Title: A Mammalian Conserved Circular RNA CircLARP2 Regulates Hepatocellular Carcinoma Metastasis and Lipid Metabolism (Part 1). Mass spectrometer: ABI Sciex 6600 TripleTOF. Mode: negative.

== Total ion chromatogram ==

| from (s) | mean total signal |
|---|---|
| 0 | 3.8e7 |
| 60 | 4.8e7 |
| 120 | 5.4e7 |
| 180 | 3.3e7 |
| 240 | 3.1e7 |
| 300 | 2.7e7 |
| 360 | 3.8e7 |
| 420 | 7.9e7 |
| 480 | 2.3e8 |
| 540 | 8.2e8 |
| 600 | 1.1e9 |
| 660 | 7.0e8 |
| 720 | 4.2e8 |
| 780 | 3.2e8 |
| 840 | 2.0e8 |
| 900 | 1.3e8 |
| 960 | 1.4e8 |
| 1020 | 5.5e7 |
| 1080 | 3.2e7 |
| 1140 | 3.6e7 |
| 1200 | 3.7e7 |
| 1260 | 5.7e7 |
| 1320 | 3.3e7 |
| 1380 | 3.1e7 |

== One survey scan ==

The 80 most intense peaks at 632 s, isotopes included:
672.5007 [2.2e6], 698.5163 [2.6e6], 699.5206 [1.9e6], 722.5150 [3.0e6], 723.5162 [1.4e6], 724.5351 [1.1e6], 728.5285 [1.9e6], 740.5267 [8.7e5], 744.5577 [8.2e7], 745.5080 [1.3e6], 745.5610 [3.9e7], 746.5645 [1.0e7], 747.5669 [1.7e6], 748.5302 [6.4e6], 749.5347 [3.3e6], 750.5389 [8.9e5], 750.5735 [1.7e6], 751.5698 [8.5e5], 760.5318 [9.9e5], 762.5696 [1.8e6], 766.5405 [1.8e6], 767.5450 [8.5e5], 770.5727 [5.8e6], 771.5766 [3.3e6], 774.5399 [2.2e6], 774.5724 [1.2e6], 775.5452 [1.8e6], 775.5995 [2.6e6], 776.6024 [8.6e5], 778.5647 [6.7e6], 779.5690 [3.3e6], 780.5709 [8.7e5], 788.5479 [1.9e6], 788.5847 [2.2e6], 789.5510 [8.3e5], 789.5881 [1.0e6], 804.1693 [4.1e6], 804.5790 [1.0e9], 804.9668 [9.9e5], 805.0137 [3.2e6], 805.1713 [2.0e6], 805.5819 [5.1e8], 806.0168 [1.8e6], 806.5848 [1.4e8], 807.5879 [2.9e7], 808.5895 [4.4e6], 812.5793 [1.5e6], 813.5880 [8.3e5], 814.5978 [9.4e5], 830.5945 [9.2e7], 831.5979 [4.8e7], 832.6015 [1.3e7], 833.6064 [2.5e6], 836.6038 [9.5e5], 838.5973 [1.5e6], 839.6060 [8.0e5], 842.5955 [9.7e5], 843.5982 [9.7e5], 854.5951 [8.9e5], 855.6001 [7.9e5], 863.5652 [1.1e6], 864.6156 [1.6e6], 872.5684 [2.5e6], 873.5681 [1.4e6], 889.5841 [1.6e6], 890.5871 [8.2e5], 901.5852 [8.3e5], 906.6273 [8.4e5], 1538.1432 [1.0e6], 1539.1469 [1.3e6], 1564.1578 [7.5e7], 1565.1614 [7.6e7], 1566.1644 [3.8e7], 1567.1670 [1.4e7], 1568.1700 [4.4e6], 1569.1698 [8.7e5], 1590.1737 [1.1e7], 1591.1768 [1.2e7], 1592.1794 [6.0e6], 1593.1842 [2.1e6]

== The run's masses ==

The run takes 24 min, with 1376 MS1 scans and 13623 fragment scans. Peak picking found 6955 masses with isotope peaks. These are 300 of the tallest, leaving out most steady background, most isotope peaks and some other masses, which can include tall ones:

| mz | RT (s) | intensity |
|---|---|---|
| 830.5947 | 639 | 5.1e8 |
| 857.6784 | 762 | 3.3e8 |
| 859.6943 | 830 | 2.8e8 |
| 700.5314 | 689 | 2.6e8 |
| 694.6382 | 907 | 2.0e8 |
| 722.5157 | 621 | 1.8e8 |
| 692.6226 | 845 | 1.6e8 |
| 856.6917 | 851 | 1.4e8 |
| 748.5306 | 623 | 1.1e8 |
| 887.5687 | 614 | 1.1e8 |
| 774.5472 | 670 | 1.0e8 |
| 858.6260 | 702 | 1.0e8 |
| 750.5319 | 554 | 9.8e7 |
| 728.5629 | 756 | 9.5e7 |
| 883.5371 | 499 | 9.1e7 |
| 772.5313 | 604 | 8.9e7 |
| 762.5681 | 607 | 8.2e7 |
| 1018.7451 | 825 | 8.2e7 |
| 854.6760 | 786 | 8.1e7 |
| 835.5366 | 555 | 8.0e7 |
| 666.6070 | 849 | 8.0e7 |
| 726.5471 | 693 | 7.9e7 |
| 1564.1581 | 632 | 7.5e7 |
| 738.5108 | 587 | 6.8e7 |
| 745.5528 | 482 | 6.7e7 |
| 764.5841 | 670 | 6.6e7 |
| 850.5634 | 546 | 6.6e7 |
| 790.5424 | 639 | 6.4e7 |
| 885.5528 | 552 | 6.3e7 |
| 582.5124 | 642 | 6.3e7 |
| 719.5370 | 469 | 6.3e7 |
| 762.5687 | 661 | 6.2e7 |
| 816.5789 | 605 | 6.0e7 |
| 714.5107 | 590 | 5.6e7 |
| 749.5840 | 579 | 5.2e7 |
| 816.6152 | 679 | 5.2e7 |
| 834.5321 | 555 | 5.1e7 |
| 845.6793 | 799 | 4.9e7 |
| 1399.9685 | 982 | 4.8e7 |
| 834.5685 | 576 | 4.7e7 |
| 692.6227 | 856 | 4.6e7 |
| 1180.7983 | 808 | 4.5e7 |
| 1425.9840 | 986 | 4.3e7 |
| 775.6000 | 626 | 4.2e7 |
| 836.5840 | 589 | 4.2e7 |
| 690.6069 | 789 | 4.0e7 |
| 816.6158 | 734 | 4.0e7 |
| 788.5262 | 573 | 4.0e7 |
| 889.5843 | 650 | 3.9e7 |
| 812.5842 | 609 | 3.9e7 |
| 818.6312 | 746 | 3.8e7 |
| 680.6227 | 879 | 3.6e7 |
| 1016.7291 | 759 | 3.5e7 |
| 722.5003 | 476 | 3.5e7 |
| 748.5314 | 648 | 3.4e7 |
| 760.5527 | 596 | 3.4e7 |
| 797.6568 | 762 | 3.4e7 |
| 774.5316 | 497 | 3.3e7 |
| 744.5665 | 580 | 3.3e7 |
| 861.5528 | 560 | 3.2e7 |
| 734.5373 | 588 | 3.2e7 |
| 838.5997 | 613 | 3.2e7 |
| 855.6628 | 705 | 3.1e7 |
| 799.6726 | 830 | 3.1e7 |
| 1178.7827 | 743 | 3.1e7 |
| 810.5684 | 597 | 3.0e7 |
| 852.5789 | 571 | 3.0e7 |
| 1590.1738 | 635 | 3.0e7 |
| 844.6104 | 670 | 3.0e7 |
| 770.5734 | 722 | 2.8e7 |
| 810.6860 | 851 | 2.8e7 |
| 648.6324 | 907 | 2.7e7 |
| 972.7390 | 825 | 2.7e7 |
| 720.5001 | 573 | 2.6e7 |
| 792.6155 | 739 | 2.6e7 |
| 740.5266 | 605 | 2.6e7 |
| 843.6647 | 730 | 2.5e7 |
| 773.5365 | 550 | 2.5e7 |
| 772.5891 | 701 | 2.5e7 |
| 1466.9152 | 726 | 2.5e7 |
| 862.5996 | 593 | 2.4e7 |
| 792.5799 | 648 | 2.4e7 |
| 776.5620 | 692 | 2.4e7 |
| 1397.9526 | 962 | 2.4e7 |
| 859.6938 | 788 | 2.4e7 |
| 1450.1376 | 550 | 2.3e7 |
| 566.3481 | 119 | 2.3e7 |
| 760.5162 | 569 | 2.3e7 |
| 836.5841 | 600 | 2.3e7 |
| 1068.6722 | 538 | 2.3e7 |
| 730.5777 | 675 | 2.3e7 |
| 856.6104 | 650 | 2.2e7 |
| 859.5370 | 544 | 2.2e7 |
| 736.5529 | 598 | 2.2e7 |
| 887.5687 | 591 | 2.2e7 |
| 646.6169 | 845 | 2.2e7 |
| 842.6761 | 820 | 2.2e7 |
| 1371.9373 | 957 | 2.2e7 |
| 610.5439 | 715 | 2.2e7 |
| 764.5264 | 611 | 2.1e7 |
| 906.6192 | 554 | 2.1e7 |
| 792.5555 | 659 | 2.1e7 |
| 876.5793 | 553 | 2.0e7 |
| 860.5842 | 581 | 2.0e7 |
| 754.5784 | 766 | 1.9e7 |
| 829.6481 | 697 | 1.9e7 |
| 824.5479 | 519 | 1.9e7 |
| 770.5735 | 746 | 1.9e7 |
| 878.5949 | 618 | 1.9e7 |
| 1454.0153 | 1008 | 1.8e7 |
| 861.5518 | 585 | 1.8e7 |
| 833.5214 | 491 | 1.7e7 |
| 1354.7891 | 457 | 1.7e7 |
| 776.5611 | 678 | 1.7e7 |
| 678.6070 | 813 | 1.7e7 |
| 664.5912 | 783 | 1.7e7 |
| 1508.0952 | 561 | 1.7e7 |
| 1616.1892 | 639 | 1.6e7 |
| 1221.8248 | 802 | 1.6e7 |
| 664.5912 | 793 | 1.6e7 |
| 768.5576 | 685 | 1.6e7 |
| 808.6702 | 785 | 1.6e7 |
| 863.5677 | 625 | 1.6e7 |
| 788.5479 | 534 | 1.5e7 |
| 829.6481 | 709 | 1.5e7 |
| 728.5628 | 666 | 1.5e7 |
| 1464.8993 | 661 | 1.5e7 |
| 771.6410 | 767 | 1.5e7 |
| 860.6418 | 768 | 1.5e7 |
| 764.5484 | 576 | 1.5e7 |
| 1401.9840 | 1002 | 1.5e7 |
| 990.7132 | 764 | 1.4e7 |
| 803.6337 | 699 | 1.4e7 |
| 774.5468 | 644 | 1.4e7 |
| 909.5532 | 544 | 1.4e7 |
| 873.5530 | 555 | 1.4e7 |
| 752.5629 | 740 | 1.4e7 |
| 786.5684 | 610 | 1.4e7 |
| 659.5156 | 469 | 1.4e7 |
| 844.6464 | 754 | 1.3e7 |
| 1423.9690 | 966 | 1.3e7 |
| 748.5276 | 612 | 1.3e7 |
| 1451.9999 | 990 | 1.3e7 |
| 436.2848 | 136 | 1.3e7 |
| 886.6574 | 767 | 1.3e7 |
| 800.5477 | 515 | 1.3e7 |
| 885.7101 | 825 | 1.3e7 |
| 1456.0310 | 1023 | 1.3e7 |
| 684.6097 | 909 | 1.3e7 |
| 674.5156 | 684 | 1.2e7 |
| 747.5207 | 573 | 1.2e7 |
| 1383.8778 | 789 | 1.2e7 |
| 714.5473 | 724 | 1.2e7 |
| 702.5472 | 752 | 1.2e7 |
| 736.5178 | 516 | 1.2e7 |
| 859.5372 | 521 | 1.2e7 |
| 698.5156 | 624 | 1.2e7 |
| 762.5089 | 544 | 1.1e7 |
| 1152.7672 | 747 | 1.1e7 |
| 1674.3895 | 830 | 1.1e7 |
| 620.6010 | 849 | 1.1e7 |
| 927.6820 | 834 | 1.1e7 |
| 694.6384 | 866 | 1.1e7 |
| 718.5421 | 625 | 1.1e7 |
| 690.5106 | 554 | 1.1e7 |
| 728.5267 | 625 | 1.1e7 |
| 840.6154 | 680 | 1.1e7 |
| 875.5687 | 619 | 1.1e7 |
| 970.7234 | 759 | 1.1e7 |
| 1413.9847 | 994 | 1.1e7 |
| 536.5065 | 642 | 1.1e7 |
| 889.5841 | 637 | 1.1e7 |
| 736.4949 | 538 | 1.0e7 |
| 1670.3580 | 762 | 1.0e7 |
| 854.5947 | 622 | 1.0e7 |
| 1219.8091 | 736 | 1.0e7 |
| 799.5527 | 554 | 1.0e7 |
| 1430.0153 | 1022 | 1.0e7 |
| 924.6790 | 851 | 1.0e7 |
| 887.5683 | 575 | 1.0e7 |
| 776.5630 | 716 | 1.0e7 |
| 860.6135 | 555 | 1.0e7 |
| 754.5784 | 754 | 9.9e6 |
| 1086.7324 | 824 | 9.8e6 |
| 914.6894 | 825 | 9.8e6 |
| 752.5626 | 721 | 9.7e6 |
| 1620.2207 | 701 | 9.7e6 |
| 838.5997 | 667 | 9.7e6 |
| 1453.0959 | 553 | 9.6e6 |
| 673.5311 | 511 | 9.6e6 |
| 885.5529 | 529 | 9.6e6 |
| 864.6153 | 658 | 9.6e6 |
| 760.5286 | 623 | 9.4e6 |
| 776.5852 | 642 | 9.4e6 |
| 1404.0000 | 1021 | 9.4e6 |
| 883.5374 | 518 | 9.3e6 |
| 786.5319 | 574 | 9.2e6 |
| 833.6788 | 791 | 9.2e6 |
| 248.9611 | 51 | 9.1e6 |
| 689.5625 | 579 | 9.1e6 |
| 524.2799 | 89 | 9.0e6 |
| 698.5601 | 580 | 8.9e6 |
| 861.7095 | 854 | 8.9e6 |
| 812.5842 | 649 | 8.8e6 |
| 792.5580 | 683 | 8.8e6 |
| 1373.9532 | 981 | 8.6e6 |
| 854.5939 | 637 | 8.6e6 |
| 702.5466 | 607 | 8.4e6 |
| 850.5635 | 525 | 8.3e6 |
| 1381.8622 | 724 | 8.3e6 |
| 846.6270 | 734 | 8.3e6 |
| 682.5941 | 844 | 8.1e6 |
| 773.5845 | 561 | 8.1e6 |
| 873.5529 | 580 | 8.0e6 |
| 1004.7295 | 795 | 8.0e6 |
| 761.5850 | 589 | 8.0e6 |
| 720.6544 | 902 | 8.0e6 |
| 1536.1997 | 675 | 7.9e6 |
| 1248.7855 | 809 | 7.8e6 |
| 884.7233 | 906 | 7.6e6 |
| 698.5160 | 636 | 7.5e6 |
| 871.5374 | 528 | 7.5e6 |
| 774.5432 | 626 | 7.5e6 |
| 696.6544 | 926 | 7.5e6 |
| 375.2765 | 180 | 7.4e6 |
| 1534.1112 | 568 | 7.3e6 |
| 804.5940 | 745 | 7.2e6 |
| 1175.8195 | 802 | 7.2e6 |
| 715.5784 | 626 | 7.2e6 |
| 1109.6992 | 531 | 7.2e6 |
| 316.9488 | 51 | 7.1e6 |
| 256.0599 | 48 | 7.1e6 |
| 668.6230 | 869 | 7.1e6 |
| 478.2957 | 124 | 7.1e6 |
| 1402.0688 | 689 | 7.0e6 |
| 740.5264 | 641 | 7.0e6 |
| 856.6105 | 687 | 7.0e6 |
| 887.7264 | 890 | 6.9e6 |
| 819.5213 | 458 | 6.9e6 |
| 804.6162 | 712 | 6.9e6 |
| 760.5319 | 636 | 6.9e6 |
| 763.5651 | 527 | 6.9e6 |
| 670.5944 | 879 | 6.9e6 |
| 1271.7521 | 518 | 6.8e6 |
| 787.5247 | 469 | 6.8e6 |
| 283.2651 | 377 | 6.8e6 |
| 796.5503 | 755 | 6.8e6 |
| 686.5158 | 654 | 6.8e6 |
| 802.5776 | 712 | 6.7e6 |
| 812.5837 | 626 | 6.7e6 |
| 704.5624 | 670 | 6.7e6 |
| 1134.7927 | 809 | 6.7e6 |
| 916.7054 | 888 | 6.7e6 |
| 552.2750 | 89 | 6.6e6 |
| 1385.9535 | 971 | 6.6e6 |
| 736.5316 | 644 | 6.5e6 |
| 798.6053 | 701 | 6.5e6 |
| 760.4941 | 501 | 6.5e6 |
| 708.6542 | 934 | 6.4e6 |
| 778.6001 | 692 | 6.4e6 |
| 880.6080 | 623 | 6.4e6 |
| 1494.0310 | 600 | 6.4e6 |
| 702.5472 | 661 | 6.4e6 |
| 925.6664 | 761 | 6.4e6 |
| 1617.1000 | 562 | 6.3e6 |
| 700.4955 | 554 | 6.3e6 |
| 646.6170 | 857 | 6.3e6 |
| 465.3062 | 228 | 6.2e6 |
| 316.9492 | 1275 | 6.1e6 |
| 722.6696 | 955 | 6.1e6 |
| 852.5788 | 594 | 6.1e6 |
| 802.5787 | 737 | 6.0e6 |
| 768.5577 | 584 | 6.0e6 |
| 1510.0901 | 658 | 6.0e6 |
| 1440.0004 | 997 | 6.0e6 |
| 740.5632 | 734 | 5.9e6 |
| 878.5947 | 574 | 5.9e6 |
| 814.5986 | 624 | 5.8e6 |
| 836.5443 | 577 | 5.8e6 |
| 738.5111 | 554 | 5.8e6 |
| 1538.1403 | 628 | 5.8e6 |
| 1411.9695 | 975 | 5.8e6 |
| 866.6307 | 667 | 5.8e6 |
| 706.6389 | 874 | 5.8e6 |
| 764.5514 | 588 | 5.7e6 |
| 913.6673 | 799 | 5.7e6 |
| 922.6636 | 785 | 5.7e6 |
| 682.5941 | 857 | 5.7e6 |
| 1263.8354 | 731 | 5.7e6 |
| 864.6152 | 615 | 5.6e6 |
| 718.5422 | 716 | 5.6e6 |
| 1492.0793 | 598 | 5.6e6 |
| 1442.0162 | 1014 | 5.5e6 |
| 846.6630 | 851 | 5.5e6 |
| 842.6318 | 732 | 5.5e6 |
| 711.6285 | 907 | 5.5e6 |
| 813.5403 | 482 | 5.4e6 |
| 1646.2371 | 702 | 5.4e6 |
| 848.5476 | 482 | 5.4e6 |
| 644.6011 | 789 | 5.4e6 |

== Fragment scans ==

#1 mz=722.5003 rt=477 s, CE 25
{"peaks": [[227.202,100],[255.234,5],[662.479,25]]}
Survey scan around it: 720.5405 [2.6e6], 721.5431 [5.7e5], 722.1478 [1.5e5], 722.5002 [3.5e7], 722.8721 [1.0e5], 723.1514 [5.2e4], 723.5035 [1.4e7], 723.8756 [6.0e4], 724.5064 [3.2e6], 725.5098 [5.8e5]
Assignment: PC 14:0_14:0, C36H72NO8P, [M+HCOO]-; phosphatidylcholine by its class-specific fragments.
Fragment ions:
- 662.479 C35H69NO8P- (C2H4O2 lost)
- 255.234 C16H31O2-
- 227.202 C14H27O2-

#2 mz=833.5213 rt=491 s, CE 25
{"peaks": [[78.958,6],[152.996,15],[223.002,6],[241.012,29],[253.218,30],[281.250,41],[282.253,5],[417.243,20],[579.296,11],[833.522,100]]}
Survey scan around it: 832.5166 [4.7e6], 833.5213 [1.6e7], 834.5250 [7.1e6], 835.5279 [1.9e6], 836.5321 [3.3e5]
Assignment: Lipid: PI 16:1_18:1 (C43H79O13P, [M-H]-). Double-bond positions are not determined.
Fragment ions:
- 833.522 C43H78O13P- precursor
- 579.296 C27H48O11P-
- 417.243 C21H38O6P-
- 281.250 C18H33O2-
- 253.218 C16H29O2-
- 241.012 C6H10O8P-
- 223.002 C6H8O7P-
- 152.996 C3H6O5P-

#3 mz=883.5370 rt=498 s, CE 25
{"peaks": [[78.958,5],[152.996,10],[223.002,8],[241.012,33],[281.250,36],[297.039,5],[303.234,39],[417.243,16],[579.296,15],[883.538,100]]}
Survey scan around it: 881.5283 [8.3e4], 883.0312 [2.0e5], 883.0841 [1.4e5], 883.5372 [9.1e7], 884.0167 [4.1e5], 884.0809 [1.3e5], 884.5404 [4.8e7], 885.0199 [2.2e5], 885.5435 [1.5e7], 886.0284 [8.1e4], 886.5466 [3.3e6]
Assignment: The fragments point to phosphatidylinositol: PI 18:1_20:4, C47H81O13P, [M-H]-. Chain lengths come from the fragments; sn-positions and double-bond positions are open.
Fragment ions:
- 883.538 C47H80O13P- precursor
- 579.296 C27H48O11P-
- 417.243 C21H38O6P-
- 303.234 C20H31O2-
- 297.039 C9H14O9P-
- 281.250 C18H33O2-
- 241.012 C6H10O8P-
- 223.002 C6H8O7P-
- 152.996 C3H6O5P-

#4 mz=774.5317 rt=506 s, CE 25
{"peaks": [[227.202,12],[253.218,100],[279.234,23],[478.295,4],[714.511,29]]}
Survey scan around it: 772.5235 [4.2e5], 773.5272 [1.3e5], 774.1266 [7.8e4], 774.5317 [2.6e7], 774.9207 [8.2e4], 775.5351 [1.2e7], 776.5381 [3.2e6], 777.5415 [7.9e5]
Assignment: The fragments point to phosphatidylcholine: PC 16:1_16:1, C40H76NO8P, [M+HCOO]-. Double-bond positions are not determined.
Fragment ions:
- 714.511 C39H73NO8P- (C2H4O2 lost)
- 478.295 C23H45NO7P-
- 279.234 C18H31O2-
- 253.218 C16H29O2-
- 227.202 C14H27O2-

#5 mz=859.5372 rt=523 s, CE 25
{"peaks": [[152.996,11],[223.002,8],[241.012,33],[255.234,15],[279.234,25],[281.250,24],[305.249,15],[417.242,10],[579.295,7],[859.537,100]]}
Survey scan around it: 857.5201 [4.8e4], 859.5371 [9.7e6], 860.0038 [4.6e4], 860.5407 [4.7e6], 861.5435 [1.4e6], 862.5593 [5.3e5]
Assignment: Lipid: PI 36:3 (C45H81O13P, [M-H]-). Sum composition; the individual chains are not resolved.
Fragment ions:
- 859.537 C45H80O13P- precursor
- 579.295 C27H48O11P-
- 417.242 C21H38O6P-
- 305.249 C20H33O2-
- 281.250 C18H33O2-
- 279.234 C18H31O2-
- 255.234 C16H31O2-
- 241.012 C6H10O8P-
- 223.002 C6H8O7P-
- 152.996 C3H6O5P-

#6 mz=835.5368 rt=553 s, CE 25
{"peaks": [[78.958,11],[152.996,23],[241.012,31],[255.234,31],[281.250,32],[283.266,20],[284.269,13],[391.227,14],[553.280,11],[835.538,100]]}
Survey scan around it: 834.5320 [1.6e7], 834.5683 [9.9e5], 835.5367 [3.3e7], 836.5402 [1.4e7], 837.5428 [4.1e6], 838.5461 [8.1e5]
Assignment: The fragments point to phosphatidylinositol: PI 16:0_18:1, C43H81O13P, [M-H]-.
Fragment ions:
- 835.538 C43H80O13P- precursor
- 553.280 C25H46O11P-
- 391.227 C19H36O6P-
- 283.266 C18H35O2-
- 281.250 C18H33O2-
- 255.234 C16H31O2-
- 241.012 C6H10O8P-
- 152.996 C3H6O5P-

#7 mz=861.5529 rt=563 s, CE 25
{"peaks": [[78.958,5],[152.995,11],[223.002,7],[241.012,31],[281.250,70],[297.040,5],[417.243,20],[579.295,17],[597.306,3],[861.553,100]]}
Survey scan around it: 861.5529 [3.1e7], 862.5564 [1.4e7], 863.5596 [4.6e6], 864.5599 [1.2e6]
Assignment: Fragments are those of a phosphatidylinositol. Mass fits PI 18:1_18:1, C45H83O13P, as [M-H]-.
Fragment ions:
- 861.553 C45H82O13P- precursor
- 597.306 C27H50O12P-
- 579.295 C27H48O11P-
- 417.243 C21H38O6P-
- 297.040 C9H14O9P-
- 281.250 C18H33O2-
- 241.012 C6H10O8P-
- 223.002 C6H8O7P-
- 152.995 C3H6O5P-

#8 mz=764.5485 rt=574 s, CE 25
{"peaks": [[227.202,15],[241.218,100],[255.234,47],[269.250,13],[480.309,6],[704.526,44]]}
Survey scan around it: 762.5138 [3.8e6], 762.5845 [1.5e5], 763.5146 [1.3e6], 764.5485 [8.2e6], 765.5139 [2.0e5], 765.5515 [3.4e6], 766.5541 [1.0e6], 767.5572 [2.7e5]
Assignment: Lipid: PC 15:0_16:0 (C39H78NO8P, [M+HCOO]-). Branching and the place of the chain on the backbone are not determined.
Fragment ions:
- 704.526 C38H75NO8P- (C2H4O2 lost)
- 269.250 C17H33O2-
- 255.234 C16H31O2-
- 241.218 C15H29O2-
- 227.202 C14H27O2-

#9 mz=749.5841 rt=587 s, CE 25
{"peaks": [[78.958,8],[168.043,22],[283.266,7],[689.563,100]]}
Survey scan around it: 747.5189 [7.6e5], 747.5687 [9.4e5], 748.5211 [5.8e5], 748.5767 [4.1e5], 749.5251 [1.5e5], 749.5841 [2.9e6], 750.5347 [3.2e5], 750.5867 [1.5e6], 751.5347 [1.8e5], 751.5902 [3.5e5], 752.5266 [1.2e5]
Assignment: sphingomyelin; SM 34:0;O2; C39H81N2O6P; [M+HCOO]-.
Fragment ions:
- 689.563 C38H78N2O6P- (C2H4O2 lost)
- 168.043 C4H11NO4P-

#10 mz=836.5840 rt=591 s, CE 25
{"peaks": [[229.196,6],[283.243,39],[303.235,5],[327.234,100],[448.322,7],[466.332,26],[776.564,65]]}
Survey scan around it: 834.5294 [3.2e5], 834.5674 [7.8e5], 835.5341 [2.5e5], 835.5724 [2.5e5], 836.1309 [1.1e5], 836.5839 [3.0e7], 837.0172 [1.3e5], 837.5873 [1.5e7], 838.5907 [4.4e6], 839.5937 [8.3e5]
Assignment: Tentatively the lipid PC O-38:6 (C46H82NO7P, [M+HCOO]-).
Fragment ions:
- 776.564 C45H79NO7P- (C2H4O2 lost)
- 466.332 C23H49NO6P-
- 327.234 C22H31O2-
- 303.235 C20H31O2-
- 229.196 C17H25-

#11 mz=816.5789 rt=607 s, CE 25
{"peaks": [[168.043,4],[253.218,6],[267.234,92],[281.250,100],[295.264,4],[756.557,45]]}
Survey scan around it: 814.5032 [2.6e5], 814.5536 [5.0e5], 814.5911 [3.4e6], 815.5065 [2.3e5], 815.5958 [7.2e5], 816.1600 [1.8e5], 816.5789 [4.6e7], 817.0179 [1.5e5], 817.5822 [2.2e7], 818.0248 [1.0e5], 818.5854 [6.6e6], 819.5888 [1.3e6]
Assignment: Level 3: PC 17:1_18:1 | C43H82NO8P | [M+HCOO]-. Double-bond positions are not determined.
Fragment ions:
- 756.557 C42H79NO8P- (C2H4O2 lost)
- 295.264 C19H35O2-
- 281.250 C18H33O2-
- 267.234 C17H31O2-
- 253.218 C16H29O2-
- 168.043 C4H11NO4P-

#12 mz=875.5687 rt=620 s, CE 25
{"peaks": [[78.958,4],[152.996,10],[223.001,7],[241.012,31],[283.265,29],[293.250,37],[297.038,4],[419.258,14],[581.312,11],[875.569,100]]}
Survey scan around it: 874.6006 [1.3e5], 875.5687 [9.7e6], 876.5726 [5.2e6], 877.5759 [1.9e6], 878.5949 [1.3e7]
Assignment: [M-H]- of PI 18:0_19:2, C46H85O13P (rule-based lipid annotation).
Fragment ions:
- 875.569 C46H84O13P- precursor
- 581.312 C27H50O11P-
- 419.258 C21H40O6P-
- 297.038 C9H14O9P-
- 293.250 C19H33O2-
- 283.265 C18H35O2-
- 241.012 C6H10O8P-
- 223.001 C6H8O7P-
- 152.996 C3H6O5P-

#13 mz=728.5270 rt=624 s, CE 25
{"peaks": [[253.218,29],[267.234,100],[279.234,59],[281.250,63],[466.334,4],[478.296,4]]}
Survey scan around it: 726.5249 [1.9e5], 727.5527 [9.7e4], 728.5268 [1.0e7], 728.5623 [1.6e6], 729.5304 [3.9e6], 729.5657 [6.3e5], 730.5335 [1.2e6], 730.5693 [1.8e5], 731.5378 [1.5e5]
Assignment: phosphatidylethanolamine; PE 17:1_18:1; C40H76NO8P; [M-H]-.
Fragment ions:
- 478.296 C23H45NO7P-
- 281.250 C18H33O2-
- 279.234 C18H31O2-
- 267.234 C17H31O2-
- 253.218 C16H29O2-

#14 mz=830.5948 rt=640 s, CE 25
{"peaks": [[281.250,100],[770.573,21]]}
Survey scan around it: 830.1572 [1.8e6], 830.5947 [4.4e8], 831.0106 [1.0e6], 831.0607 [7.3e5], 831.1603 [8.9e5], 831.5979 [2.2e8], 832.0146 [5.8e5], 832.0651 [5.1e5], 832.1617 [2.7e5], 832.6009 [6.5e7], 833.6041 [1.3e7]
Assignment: Fragments are those of a phosphatidylcholine. Mass fits PC 18:1_18:1, C44H84NO8P, as [M+HCOO]-. Chain lengths come from the fragments; sn-positions and double-bond positions are open.
Fragment ions:
- 770.573 C43H81NO8P- (C2H4O2 lost)
- 281.250 C18H33O2-

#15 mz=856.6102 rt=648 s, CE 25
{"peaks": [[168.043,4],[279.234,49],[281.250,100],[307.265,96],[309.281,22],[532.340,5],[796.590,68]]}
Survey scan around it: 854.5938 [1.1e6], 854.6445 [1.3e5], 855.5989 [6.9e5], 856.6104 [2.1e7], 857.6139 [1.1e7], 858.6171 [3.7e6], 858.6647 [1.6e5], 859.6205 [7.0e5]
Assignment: Lipid: PC 18:1_20:2 (C46H86NO8P, [M+HCOO]-). Double-bond positions are not determined.
Fragment ions:
- 796.590 C45H83NO8P- (C2H4O2 lost)
- 309.281 C20H37O2-
- 307.265 C20H35O2-
- 281.250 C18H33O2-
- 279.234 C18H31O2-
- 168.043 C4H11NO4P-

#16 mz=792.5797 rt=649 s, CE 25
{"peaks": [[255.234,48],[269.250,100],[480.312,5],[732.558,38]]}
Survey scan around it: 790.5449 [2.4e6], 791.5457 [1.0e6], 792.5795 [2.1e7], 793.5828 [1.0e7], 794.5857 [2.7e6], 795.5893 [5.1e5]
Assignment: [M+HCOO]- of PC 16:0_17:0, C41H82NO8P (rule-based lipid annotation).
Fragment ions:
- 732.558 C40H79NO8P- (C2H4O2 lost)
- 480.312 C23H47NO7P-
- 269.250 C17H33O2-
- 255.234 C16H31O2-

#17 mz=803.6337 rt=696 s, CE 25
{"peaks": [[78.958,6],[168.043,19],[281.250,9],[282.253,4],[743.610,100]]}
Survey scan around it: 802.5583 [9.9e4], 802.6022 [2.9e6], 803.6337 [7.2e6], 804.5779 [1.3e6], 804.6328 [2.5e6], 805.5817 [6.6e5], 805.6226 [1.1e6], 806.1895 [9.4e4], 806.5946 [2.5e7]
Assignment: Lipid: SM 38:1;O2 (C43H87N2O6P, [M+HCOO]-).
Fragment ions:
- 743.610 C42H84N2O6P- (C2H4O2 lost)
- 281.250 C18H33O2-
- 168.043 C4H11NO4P-

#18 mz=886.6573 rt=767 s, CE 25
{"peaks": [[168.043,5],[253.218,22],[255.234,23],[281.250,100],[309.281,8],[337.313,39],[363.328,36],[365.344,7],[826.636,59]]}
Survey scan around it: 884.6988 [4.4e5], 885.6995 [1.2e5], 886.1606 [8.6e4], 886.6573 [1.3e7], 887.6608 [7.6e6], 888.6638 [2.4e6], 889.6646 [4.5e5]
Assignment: Lipid: PC 40:2 (C48H92NO8P, [M+HCOO]-).
Fragment ions:
- 826.636 C47H89NO8P- (C2H4O2 lost)
- 365.344 C24H45O2-
- 363.328 C24H43O2-
- 337.313 C22H41O2-
- 309.281 C20H37O2-
- 281.250 C18H33O2-
- 255.234 C16H31O2-
- 253.218 C16H29O2-

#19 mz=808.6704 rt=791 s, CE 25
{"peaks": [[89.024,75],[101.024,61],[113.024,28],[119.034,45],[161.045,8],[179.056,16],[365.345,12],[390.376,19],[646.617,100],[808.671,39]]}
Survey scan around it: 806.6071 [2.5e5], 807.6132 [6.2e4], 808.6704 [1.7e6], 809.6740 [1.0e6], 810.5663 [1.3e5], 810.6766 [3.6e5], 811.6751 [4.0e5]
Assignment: [M-H]- of HexCer 42:2;O2, C48H91NO8.
Fragment ions:
- 808.671 C48H90NO8- precursor
- 646.617 C42H80NO3-
- 390.376 C26H48NO-
- 179.056 C6H11O6-
- 161.045 C6H9O5-
- 119.034 C4H7O4-

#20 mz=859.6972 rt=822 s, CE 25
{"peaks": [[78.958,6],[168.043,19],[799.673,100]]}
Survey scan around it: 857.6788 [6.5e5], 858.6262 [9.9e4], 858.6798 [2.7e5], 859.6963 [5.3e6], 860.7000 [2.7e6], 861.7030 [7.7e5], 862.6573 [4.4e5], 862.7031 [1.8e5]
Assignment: Level 3: SM 42:1;O2 | C47H95N2O6P | [M+HCOO]-.
Fragment ions:
- 799.673 C46H92N2O6P- (C2H4O2 lost)
- 168.043 C4H11NO4P-

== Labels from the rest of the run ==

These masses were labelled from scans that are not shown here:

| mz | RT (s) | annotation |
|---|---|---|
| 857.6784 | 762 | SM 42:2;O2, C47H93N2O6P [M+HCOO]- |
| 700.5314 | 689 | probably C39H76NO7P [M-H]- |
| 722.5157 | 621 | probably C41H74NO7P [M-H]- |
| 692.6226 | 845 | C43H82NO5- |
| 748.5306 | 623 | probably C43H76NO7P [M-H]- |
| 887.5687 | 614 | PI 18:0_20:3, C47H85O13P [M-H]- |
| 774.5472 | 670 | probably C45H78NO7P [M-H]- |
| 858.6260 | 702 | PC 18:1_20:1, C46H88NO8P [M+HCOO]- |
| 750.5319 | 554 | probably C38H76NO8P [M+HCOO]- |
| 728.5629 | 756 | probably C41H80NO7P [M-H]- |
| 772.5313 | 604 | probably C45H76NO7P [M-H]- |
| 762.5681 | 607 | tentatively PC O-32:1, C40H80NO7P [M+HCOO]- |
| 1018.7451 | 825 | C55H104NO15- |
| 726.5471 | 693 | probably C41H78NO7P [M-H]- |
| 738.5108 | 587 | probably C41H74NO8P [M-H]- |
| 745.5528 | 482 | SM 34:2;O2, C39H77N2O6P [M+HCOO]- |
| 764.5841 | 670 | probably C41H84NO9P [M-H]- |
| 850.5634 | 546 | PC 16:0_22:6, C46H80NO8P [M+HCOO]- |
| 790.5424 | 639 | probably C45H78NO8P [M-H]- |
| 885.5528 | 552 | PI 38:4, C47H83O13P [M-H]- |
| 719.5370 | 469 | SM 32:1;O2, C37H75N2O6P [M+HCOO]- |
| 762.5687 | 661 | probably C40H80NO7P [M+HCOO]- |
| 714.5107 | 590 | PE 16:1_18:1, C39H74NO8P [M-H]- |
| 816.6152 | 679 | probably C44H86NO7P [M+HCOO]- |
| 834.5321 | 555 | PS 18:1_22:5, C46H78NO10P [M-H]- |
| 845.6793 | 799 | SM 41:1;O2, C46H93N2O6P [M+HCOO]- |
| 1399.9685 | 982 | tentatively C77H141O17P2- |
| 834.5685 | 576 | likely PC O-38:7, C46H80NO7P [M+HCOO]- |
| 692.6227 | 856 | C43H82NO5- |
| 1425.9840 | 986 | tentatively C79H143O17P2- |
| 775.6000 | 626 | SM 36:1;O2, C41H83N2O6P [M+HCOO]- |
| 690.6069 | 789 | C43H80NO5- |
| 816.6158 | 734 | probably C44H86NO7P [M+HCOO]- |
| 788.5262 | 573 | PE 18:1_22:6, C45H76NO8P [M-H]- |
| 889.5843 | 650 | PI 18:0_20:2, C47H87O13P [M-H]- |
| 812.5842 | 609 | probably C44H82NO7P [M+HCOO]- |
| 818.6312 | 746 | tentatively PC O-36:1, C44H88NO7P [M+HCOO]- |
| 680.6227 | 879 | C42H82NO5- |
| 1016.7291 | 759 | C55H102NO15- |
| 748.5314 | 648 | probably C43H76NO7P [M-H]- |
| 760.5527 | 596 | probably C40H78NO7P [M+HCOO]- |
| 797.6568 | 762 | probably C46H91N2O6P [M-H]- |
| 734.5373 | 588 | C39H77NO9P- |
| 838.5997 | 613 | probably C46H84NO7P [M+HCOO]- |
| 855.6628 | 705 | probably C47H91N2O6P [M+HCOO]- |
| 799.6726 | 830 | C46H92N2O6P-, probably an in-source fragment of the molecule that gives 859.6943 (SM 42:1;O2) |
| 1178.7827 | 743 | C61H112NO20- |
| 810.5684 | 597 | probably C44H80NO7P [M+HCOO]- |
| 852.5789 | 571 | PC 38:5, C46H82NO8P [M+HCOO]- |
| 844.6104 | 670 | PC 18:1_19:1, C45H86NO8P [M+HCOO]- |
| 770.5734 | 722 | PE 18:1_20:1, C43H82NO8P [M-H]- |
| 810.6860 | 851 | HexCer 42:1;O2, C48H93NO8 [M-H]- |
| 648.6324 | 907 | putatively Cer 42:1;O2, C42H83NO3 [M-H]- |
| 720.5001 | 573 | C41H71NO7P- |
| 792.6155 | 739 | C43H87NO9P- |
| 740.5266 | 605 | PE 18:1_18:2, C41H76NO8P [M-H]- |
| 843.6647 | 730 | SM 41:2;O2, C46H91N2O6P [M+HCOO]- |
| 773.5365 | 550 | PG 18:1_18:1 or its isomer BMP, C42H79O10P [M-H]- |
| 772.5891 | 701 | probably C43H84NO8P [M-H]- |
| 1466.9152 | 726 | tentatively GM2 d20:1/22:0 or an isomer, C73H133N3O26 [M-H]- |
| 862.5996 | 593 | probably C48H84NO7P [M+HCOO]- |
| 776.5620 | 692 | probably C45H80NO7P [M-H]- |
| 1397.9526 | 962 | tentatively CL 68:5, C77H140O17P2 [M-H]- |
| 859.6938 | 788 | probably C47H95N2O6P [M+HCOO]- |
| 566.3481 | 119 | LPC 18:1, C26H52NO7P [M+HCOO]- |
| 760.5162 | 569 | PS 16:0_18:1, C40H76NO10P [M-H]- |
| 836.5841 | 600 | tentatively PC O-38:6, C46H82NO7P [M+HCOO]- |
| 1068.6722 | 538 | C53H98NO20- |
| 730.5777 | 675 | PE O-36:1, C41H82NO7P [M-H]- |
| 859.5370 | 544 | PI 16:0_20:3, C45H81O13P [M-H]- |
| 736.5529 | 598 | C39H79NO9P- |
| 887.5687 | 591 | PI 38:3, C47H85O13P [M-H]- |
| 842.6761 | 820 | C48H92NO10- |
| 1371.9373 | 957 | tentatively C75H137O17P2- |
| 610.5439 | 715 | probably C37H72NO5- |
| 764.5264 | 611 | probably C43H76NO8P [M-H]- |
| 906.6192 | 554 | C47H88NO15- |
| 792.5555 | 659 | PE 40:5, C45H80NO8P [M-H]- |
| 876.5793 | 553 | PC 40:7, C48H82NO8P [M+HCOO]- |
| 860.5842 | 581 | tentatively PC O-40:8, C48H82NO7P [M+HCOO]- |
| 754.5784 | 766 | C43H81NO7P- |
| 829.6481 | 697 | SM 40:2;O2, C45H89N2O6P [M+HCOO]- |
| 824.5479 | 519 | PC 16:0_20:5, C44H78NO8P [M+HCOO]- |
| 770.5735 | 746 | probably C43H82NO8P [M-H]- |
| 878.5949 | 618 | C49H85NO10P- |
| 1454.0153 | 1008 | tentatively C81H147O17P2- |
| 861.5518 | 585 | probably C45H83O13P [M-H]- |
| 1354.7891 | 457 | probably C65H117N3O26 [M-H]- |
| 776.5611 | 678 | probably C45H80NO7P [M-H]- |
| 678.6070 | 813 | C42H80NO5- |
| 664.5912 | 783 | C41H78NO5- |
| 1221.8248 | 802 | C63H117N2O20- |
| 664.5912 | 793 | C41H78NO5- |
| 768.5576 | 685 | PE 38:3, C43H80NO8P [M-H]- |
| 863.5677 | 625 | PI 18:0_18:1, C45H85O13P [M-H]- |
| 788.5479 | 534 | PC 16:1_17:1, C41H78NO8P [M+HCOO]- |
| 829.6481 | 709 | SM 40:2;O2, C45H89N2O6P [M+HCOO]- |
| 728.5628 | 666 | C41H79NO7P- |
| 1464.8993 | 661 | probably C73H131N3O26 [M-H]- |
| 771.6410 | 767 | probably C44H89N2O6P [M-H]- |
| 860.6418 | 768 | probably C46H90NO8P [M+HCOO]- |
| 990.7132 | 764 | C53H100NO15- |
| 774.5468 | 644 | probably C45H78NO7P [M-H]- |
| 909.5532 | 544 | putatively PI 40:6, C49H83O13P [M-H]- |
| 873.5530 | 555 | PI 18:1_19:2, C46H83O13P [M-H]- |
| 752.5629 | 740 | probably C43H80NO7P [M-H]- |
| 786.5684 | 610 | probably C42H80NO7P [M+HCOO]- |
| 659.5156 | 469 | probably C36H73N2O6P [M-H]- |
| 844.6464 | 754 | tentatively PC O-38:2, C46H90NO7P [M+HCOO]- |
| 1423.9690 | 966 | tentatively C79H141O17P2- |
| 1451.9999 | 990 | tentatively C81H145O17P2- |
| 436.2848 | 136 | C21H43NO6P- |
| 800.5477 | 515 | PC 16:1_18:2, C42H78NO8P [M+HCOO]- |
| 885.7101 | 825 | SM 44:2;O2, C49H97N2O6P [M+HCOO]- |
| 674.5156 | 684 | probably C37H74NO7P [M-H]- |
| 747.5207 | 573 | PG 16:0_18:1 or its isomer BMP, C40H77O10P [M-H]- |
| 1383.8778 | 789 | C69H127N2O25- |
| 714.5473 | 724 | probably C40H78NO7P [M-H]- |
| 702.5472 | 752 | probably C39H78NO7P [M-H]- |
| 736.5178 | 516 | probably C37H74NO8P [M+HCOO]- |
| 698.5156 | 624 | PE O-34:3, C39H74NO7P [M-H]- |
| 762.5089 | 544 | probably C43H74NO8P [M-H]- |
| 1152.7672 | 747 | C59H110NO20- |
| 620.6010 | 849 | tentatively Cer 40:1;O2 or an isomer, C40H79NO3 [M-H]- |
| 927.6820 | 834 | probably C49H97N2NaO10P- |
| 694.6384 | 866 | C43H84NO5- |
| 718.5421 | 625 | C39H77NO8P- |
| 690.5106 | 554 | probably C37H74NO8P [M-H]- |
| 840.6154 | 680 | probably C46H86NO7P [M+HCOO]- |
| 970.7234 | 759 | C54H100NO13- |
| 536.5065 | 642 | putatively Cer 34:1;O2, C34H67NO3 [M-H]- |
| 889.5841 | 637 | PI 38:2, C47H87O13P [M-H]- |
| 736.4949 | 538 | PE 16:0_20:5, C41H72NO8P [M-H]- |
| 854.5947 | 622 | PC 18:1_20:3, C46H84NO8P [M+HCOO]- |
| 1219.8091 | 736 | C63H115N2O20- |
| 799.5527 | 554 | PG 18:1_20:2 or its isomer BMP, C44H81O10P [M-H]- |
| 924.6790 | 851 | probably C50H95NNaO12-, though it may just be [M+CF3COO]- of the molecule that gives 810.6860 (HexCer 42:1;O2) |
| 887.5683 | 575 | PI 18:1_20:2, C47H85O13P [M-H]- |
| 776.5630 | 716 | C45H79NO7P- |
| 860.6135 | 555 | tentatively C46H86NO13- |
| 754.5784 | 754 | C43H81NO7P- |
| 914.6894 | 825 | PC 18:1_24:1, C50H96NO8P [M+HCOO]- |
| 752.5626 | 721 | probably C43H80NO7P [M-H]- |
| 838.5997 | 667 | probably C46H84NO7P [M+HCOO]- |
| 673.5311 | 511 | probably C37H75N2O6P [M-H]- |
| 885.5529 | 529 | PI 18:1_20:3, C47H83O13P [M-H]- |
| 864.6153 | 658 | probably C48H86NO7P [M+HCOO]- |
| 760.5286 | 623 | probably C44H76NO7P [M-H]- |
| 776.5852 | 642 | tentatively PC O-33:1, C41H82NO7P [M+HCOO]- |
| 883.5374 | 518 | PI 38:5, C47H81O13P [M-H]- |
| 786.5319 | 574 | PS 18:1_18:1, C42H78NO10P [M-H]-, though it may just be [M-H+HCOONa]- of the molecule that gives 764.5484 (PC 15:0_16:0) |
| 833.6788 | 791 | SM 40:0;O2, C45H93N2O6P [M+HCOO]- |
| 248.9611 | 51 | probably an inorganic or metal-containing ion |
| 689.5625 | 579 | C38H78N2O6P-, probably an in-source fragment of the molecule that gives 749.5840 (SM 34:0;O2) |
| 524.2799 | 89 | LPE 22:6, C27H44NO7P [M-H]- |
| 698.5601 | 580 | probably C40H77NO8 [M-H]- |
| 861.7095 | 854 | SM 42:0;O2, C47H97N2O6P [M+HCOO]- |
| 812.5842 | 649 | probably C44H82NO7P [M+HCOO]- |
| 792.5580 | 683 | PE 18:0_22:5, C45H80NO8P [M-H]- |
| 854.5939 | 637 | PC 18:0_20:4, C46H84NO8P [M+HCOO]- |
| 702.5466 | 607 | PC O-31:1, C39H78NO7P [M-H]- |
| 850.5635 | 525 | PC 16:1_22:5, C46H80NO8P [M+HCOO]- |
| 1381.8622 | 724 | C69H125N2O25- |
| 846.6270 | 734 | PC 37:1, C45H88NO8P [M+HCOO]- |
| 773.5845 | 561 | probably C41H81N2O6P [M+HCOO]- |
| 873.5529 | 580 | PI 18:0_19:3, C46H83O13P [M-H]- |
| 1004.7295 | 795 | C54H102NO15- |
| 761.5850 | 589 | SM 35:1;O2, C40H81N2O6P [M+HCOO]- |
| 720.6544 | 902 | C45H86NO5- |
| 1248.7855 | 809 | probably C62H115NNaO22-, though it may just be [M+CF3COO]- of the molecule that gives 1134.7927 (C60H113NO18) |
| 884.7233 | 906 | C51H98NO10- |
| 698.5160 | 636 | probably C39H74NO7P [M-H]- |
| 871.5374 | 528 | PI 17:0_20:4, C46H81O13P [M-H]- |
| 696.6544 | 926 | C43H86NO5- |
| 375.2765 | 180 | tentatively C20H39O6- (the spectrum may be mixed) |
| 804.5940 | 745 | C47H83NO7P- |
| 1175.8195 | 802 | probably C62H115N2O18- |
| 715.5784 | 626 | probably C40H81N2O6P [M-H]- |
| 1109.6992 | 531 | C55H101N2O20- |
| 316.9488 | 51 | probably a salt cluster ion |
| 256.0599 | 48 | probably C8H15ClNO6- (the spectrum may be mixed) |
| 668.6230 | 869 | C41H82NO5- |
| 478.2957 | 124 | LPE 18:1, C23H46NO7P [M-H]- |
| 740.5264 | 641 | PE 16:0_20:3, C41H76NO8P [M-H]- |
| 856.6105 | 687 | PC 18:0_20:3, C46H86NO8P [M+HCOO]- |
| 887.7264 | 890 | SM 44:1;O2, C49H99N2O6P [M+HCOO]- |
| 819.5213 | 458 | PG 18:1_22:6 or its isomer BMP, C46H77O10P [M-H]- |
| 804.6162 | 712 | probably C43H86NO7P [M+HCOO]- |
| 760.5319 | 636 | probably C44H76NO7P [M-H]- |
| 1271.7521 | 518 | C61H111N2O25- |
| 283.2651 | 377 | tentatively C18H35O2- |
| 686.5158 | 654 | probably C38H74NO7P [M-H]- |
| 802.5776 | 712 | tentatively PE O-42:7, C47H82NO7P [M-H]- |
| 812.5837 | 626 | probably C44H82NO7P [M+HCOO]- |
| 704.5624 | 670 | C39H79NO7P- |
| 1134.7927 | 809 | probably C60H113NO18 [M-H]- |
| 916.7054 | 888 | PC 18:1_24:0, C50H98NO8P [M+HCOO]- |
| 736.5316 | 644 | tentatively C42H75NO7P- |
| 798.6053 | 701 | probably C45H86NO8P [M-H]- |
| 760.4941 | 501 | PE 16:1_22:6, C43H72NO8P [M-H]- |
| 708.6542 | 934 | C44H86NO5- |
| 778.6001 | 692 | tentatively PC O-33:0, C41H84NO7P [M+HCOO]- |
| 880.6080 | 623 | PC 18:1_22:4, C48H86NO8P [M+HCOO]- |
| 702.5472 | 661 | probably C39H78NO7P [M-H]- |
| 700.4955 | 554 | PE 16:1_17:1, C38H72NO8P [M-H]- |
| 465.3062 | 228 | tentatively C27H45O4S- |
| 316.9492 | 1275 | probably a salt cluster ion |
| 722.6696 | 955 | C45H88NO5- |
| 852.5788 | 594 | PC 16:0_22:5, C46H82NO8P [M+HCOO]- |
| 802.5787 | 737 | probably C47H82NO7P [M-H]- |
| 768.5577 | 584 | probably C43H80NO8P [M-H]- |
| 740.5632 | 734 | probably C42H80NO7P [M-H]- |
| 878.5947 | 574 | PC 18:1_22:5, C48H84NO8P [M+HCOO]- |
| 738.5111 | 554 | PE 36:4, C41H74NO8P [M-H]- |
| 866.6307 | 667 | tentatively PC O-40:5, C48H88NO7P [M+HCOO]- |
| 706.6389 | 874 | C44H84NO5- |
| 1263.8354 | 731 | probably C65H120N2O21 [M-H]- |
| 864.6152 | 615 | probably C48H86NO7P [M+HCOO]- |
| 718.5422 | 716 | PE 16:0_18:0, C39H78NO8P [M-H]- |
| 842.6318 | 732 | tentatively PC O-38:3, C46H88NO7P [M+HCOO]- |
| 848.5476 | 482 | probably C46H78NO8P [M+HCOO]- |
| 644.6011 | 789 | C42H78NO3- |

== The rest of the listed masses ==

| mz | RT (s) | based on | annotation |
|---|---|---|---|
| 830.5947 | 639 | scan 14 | PC 18:1_18:1, C44H84NO8P [M+HCOO]- |
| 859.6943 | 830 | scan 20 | SM 42:1;O2, C47H95N2O6P [M+HCOO]- |
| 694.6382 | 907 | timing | probably [M+HCOO]- of the molecule that gives 648.6324 (putatively Cer 42:1;O2) |
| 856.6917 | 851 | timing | probably [M+HCOO]- of the molecule that gives 810.6860 (HexCer 42:1;O2) |
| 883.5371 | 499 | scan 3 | PI 18:1_20:4, C47H81O13P [M-H]- |
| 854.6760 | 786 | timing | probably [M+HCOO]- of the molecule that gives 808.6702 (HexCer 42:2;O2) |
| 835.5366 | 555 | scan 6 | PI 16:0_18:1, C43H81O13P [M-H]- |
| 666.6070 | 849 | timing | probably [M+HCOO]- of the molecule that gives 620.6010 (tentatively Cer 40:1;O2 or an isomer) |
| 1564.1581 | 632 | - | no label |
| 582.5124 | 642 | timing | probably [M+HCOO]- of the molecule that gives 536.5065 (putatively Cer 34:1;O2) |
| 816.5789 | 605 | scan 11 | PC 17:1_18:1, C43H82NO8P [M+HCOO]- |
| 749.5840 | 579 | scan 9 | SM 34:0;O2, C39H81N2O6P [M+HCOO]- |
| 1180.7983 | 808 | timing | probably [M+HCOO]- of the molecule that gives 1134.7927 (C60H113NO18) |
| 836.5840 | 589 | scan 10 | tentatively PC O-38:6, C46H82NO7P [M+HCOO]- |
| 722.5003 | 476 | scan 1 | PC 14:0_14:0, C36H72NO8P [M+HCOO]- |
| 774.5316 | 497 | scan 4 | PC 16:1_16:1, C40H76NO8P [M+HCOO]- |
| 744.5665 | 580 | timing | probably [M+HCOO]- of the molecule that gives 698.5601 (C40H77NO8) |
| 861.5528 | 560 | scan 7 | PI 18:1_18:1, C45H83O13P [M-H]- |
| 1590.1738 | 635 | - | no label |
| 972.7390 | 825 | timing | probably [M-H]- of the molecule that gives 1018.7451 (C54H103NO13) |
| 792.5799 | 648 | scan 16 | PC 16:0_17:0, C41H82NO8P [M+HCOO]- |
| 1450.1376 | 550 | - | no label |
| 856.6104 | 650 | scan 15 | PC 18:1_20:2, C46H86NO8P [M+HCOO]- |
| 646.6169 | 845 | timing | probably [M-H]- of the molecule that gives 692.6226 (C42H81NO3) |
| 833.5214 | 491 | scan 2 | PI 16:1_18:1, C43H79O13P [M-H]- |
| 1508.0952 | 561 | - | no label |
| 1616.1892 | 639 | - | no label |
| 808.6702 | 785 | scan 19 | HexCer 42:2;O2, C48H91NO8 [M-H]- |
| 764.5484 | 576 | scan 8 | PC 15:0_16:0, C39H78NO8P [M+HCOO]- |
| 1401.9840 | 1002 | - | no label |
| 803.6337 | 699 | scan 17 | SM 38:1;O2, C43H87N2O6P [M+HCOO]- |
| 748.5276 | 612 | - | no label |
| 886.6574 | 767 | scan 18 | PC 40:2, C48H92NO8P [M+HCOO]- |
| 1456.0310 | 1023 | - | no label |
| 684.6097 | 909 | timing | probably [M+Cl]- of the molecule that gives 648.6324 (putatively Cer 42:1;O2) |
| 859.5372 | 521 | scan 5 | PI 36:3, C45H81O13P [M-H]- |
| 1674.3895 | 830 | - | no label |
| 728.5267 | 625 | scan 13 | PE 17:1_18:1, C40H76NO8P [M-H]- |
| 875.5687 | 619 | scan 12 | PI 18:0_19:2, C46H85O13P [M-H]- |
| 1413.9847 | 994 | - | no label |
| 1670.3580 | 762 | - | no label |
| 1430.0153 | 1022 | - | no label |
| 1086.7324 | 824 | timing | probably [M+HCOO+HCOONa]- of the molecule that gives 1018.7451 (C54H103NO13) |
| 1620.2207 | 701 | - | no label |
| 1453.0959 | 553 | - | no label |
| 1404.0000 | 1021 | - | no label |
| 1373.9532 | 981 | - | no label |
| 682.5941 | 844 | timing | probably [M+Cl]- of the molecule that gives 692.6226 (C42H81NO3) |
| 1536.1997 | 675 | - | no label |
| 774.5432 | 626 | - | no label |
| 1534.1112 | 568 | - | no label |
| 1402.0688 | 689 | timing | probably [2M-H]- of the molecule that gives 700.5314 (C39H76NO7P) |
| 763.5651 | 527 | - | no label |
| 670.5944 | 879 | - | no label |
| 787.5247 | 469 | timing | probably [M+HCOO+HCOONa]- of the molecule that gives 719.5370 (SM 32:1;O2) |
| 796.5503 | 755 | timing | probably [M-H+HCOONa]- of the molecule that gives 728.5629 (C41H80NO7P) |
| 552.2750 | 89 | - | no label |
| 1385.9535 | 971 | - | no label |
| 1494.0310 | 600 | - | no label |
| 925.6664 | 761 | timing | probably [M+HCOO+HCOONa]- of the molecule that gives 857.6784 (SM 42:2;O2) |
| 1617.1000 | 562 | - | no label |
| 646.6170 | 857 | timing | probably [M-H]- of the molecule that gives 692.6227 (C42H81NO3) |
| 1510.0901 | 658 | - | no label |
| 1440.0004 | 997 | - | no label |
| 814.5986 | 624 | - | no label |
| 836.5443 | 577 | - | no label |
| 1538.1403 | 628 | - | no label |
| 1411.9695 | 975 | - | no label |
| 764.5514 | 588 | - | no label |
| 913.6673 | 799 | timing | probably [M+HCOO+HCOONa]- of the molecule that gives 845.6793 (SM 41:1;O2) |
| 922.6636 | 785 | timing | probably [M+CF3COO]- of the molecule that gives 808.6702 (HexCer 42:2;O2) |
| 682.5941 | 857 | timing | probably [M+Cl]- of the molecule that gives 692.6227 (C42H81NO3) |
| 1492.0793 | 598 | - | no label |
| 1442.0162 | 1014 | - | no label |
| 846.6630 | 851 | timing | probably [M+Cl]- of the molecule that gives 810.6860 (HexCer 42:1;O2) |
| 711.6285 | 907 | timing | probably [M+NO3]- of the molecule that gives 648.6324 (putatively Cer 42:1;O2) |
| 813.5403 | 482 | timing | probably [M+HCOO+HCOONa]- of the molecule that gives 745.5528 (SM 34:2;O2) |
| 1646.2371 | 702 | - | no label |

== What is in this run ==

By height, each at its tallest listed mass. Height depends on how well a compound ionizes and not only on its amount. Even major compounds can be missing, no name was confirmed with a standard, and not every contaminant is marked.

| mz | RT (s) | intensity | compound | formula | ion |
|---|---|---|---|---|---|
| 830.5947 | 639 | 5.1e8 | PC 18:1_18:1 | C44H84NO8P | [M+HCOO]- |
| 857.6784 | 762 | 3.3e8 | SM 42:2;O2 | C47H93N2O6P | [M+HCOO]- |
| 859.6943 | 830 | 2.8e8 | SM 42:1;O2 | C47H95N2O6P | [M+HCOO]- |
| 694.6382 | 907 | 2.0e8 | putatively Cer 42:1;O2 | C42H83NO3 | probably [M+HCOO]- |
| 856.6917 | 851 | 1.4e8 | HexCer 42:1;O2 | C48H93NO8 | probably [M+HCOO]- |
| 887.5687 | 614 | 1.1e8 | PI 18:0_20:3 | C47H85O13P | [M-H]- |
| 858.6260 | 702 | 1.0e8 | PC 18:1_20:1 | C46H88NO8P | [M+HCOO]- |
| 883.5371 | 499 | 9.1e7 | PI 18:1_20:4 | C47H81O13P | [M-H]- |
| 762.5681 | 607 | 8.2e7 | tentatively PC O-32:1 | C40H80NO7P | [M+HCOO]- |
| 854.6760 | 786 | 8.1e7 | HexCer 42:2;O2 | C48H91NO8 | probably [M+HCOO]- |
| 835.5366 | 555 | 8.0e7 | PI 16:0_18:1 | C43H81O13P | [M-H]- |
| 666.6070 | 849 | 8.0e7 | tentatively Cer 40:1;O2 or an isomer | C40H79NO3 | probably [M+HCOO]- |
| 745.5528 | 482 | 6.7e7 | SM 34:2;O2 | C39H77N2O6P | [M+HCOO]- |
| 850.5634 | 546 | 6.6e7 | PC 16:0_22:6 | C46H80NO8P | [M+HCOO]- |
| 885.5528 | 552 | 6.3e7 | PI 38:4 | C47H83O13P | [M-H]- |
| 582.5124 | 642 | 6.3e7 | putatively Cer 34:1;O2 | C34H67NO3 | probably [M+HCOO]- |
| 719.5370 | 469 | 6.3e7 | SM 32:1;O2 | C37H75N2O6P | [M+HCOO]- |
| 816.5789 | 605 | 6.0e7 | PC 17:1_18:1 | C43H82NO8P | [M+HCOO]- |
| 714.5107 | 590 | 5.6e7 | PE 16:1_18:1 | C39H74NO8P | [M-H]- |
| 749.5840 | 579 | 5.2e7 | SM 34:0;O2 | C39H81N2O6P | [M+HCOO]- |
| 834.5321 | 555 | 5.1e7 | PS 18:1_22:5 | C46H78NO10P | [M-H]- |
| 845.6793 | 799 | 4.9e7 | SM 41:1;O2 | C46H93N2O6P | [M+HCOO]- |
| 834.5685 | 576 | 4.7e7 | likely PC O-38:7 | C46H80NO7P | [M+HCOO]- |
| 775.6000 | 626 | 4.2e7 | SM 36:1;O2 | C41H83N2O6P | [M+HCOO]- |
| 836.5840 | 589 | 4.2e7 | tentatively PC O-38:6 | C46H82NO7P | [M+HCOO]- |
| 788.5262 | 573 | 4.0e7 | PE 18:1_22:6 | C45H76NO8P | [M-H]- |
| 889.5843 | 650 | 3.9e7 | PI 18:0_20:2 | C47H87O13P | [M-H]- |
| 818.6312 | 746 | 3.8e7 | tentatively PC O-36:1 | C44H88NO7P | [M+HCOO]- |
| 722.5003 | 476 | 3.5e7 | PC 14:0_14:0 | C36H72NO8P | [M+HCOO]- |
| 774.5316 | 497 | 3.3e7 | PC 16:1_16:1 | C40H76NO8P | [M+HCOO]- |
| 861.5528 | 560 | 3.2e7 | PI 18:1_18:1 | C45H83O13P | [M-H]- |
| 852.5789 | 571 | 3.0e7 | PC 38:5 | C46H82NO8P | [M+HCOO]- |
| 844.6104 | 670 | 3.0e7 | PC 18:1_19:1 | C45H86NO8P | [M+HCOO]- |
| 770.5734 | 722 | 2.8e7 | PE 18:1_20:1 | C43H82NO8P | [M-H]- |
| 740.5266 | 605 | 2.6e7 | PE 18:1_18:2 | C41H76NO8P | [M-H]- |
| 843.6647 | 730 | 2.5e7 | SM 41:2;O2 | C46H91N2O6P | [M+HCOO]- |
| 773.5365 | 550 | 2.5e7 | PG 18:1_18:1 or its isomer BMP | C42H79O10P | [M-H]- |
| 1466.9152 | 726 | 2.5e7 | tentatively GM2 d20:1/22:0 or an isomer | C73H133N3O26 | [M-H]- |
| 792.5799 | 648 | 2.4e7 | PC 16:0_17:0 | C41H82NO8P | [M+HCOO]- |
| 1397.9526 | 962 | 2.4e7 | tentatively CL 68:5 | C77H140O17P2 | [M-H]- |
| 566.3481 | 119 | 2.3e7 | LPC 18:1 | C26H52NO7P | [M+HCOO]- |
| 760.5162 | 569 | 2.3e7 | PS 16:0_18:1 | C40H76NO10P | [M-H]- |
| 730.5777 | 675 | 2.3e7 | PE O-36:1 | C41H82NO7P | [M-H]- |
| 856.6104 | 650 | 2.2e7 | PC 18:1_20:2 | C46H86NO8P | [M+HCOO]- |
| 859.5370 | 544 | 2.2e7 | PI 16:0_20:3 | C45H81O13P | [M-H]- |
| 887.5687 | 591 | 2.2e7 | PI 38:3 | C47H85O13P | [M-H]- |
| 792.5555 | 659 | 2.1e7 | PE 40:5 | C45H80NO8P | [M-H]- |
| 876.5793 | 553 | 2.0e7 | PC 40:7 | C48H82NO8P | [M+HCOO]- |
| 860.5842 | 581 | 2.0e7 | tentatively PC O-40:8 | C48H82NO7P | [M+HCOO]- |
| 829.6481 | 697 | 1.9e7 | SM 40:2;O2 | C45H89N2O6P | [M+HCOO]- |
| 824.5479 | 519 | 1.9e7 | PC 16:0_20:5 | C44H78NO8P | [M+HCOO]- |
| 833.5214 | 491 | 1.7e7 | PI 16:1_18:1 | C43H79O13P | [M-H]- |
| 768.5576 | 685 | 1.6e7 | PE 38:3 | C43H80NO8P | [M-H]- |
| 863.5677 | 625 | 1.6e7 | PI 18:0_18:1 | C45H85O13P | [M-H]- |
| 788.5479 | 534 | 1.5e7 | PC 16:1_17:1 | C41H78NO8P | [M+HCOO]- |
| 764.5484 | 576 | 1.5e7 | PC 15:0_16:0 | C39H78NO8P | [M+HCOO]- |
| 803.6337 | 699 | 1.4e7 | SM 38:1;O2 | C43H87N2O6P | [M+HCOO]- |
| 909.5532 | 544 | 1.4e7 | putatively PI 40:6 | C49H83O13P | [M-H]- |
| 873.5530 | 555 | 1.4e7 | PI 18:1_19:2 | C46H83O13P | [M-H]- |
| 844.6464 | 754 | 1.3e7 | tentatively PC O-38:2 | C46H90NO7P | [M+HCOO]- |
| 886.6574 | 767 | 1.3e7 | PC 40:2 | C48H92NO8P | [M+HCOO]- |
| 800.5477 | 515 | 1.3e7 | PC 16:1_18:2 | C42H78NO8P | [M+HCOO]- |
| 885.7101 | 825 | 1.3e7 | SM 44:2;O2 | C49H97N2O6P | [M+HCOO]- |
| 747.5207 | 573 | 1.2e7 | PG 16:0_18:1 or its isomer BMP | C40H77O10P | [M-H]- |
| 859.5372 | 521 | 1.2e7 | PI 36:3 | C45H81O13P | [M-H]- |
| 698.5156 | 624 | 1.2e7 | PE O-34:3 | C39H74NO7P | [M-H]- |
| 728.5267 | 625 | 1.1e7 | PE 17:1_18:1 | C40H76NO8P | [M-H]- |
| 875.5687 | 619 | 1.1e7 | PI 18:0_19:2 | C46H85O13P | [M-H]- |
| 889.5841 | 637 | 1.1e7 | PI 38:2 | C47H87O13P | [M-H]- |
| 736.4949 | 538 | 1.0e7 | PE 16:0_20:5 | C41H72NO8P | [M-H]- |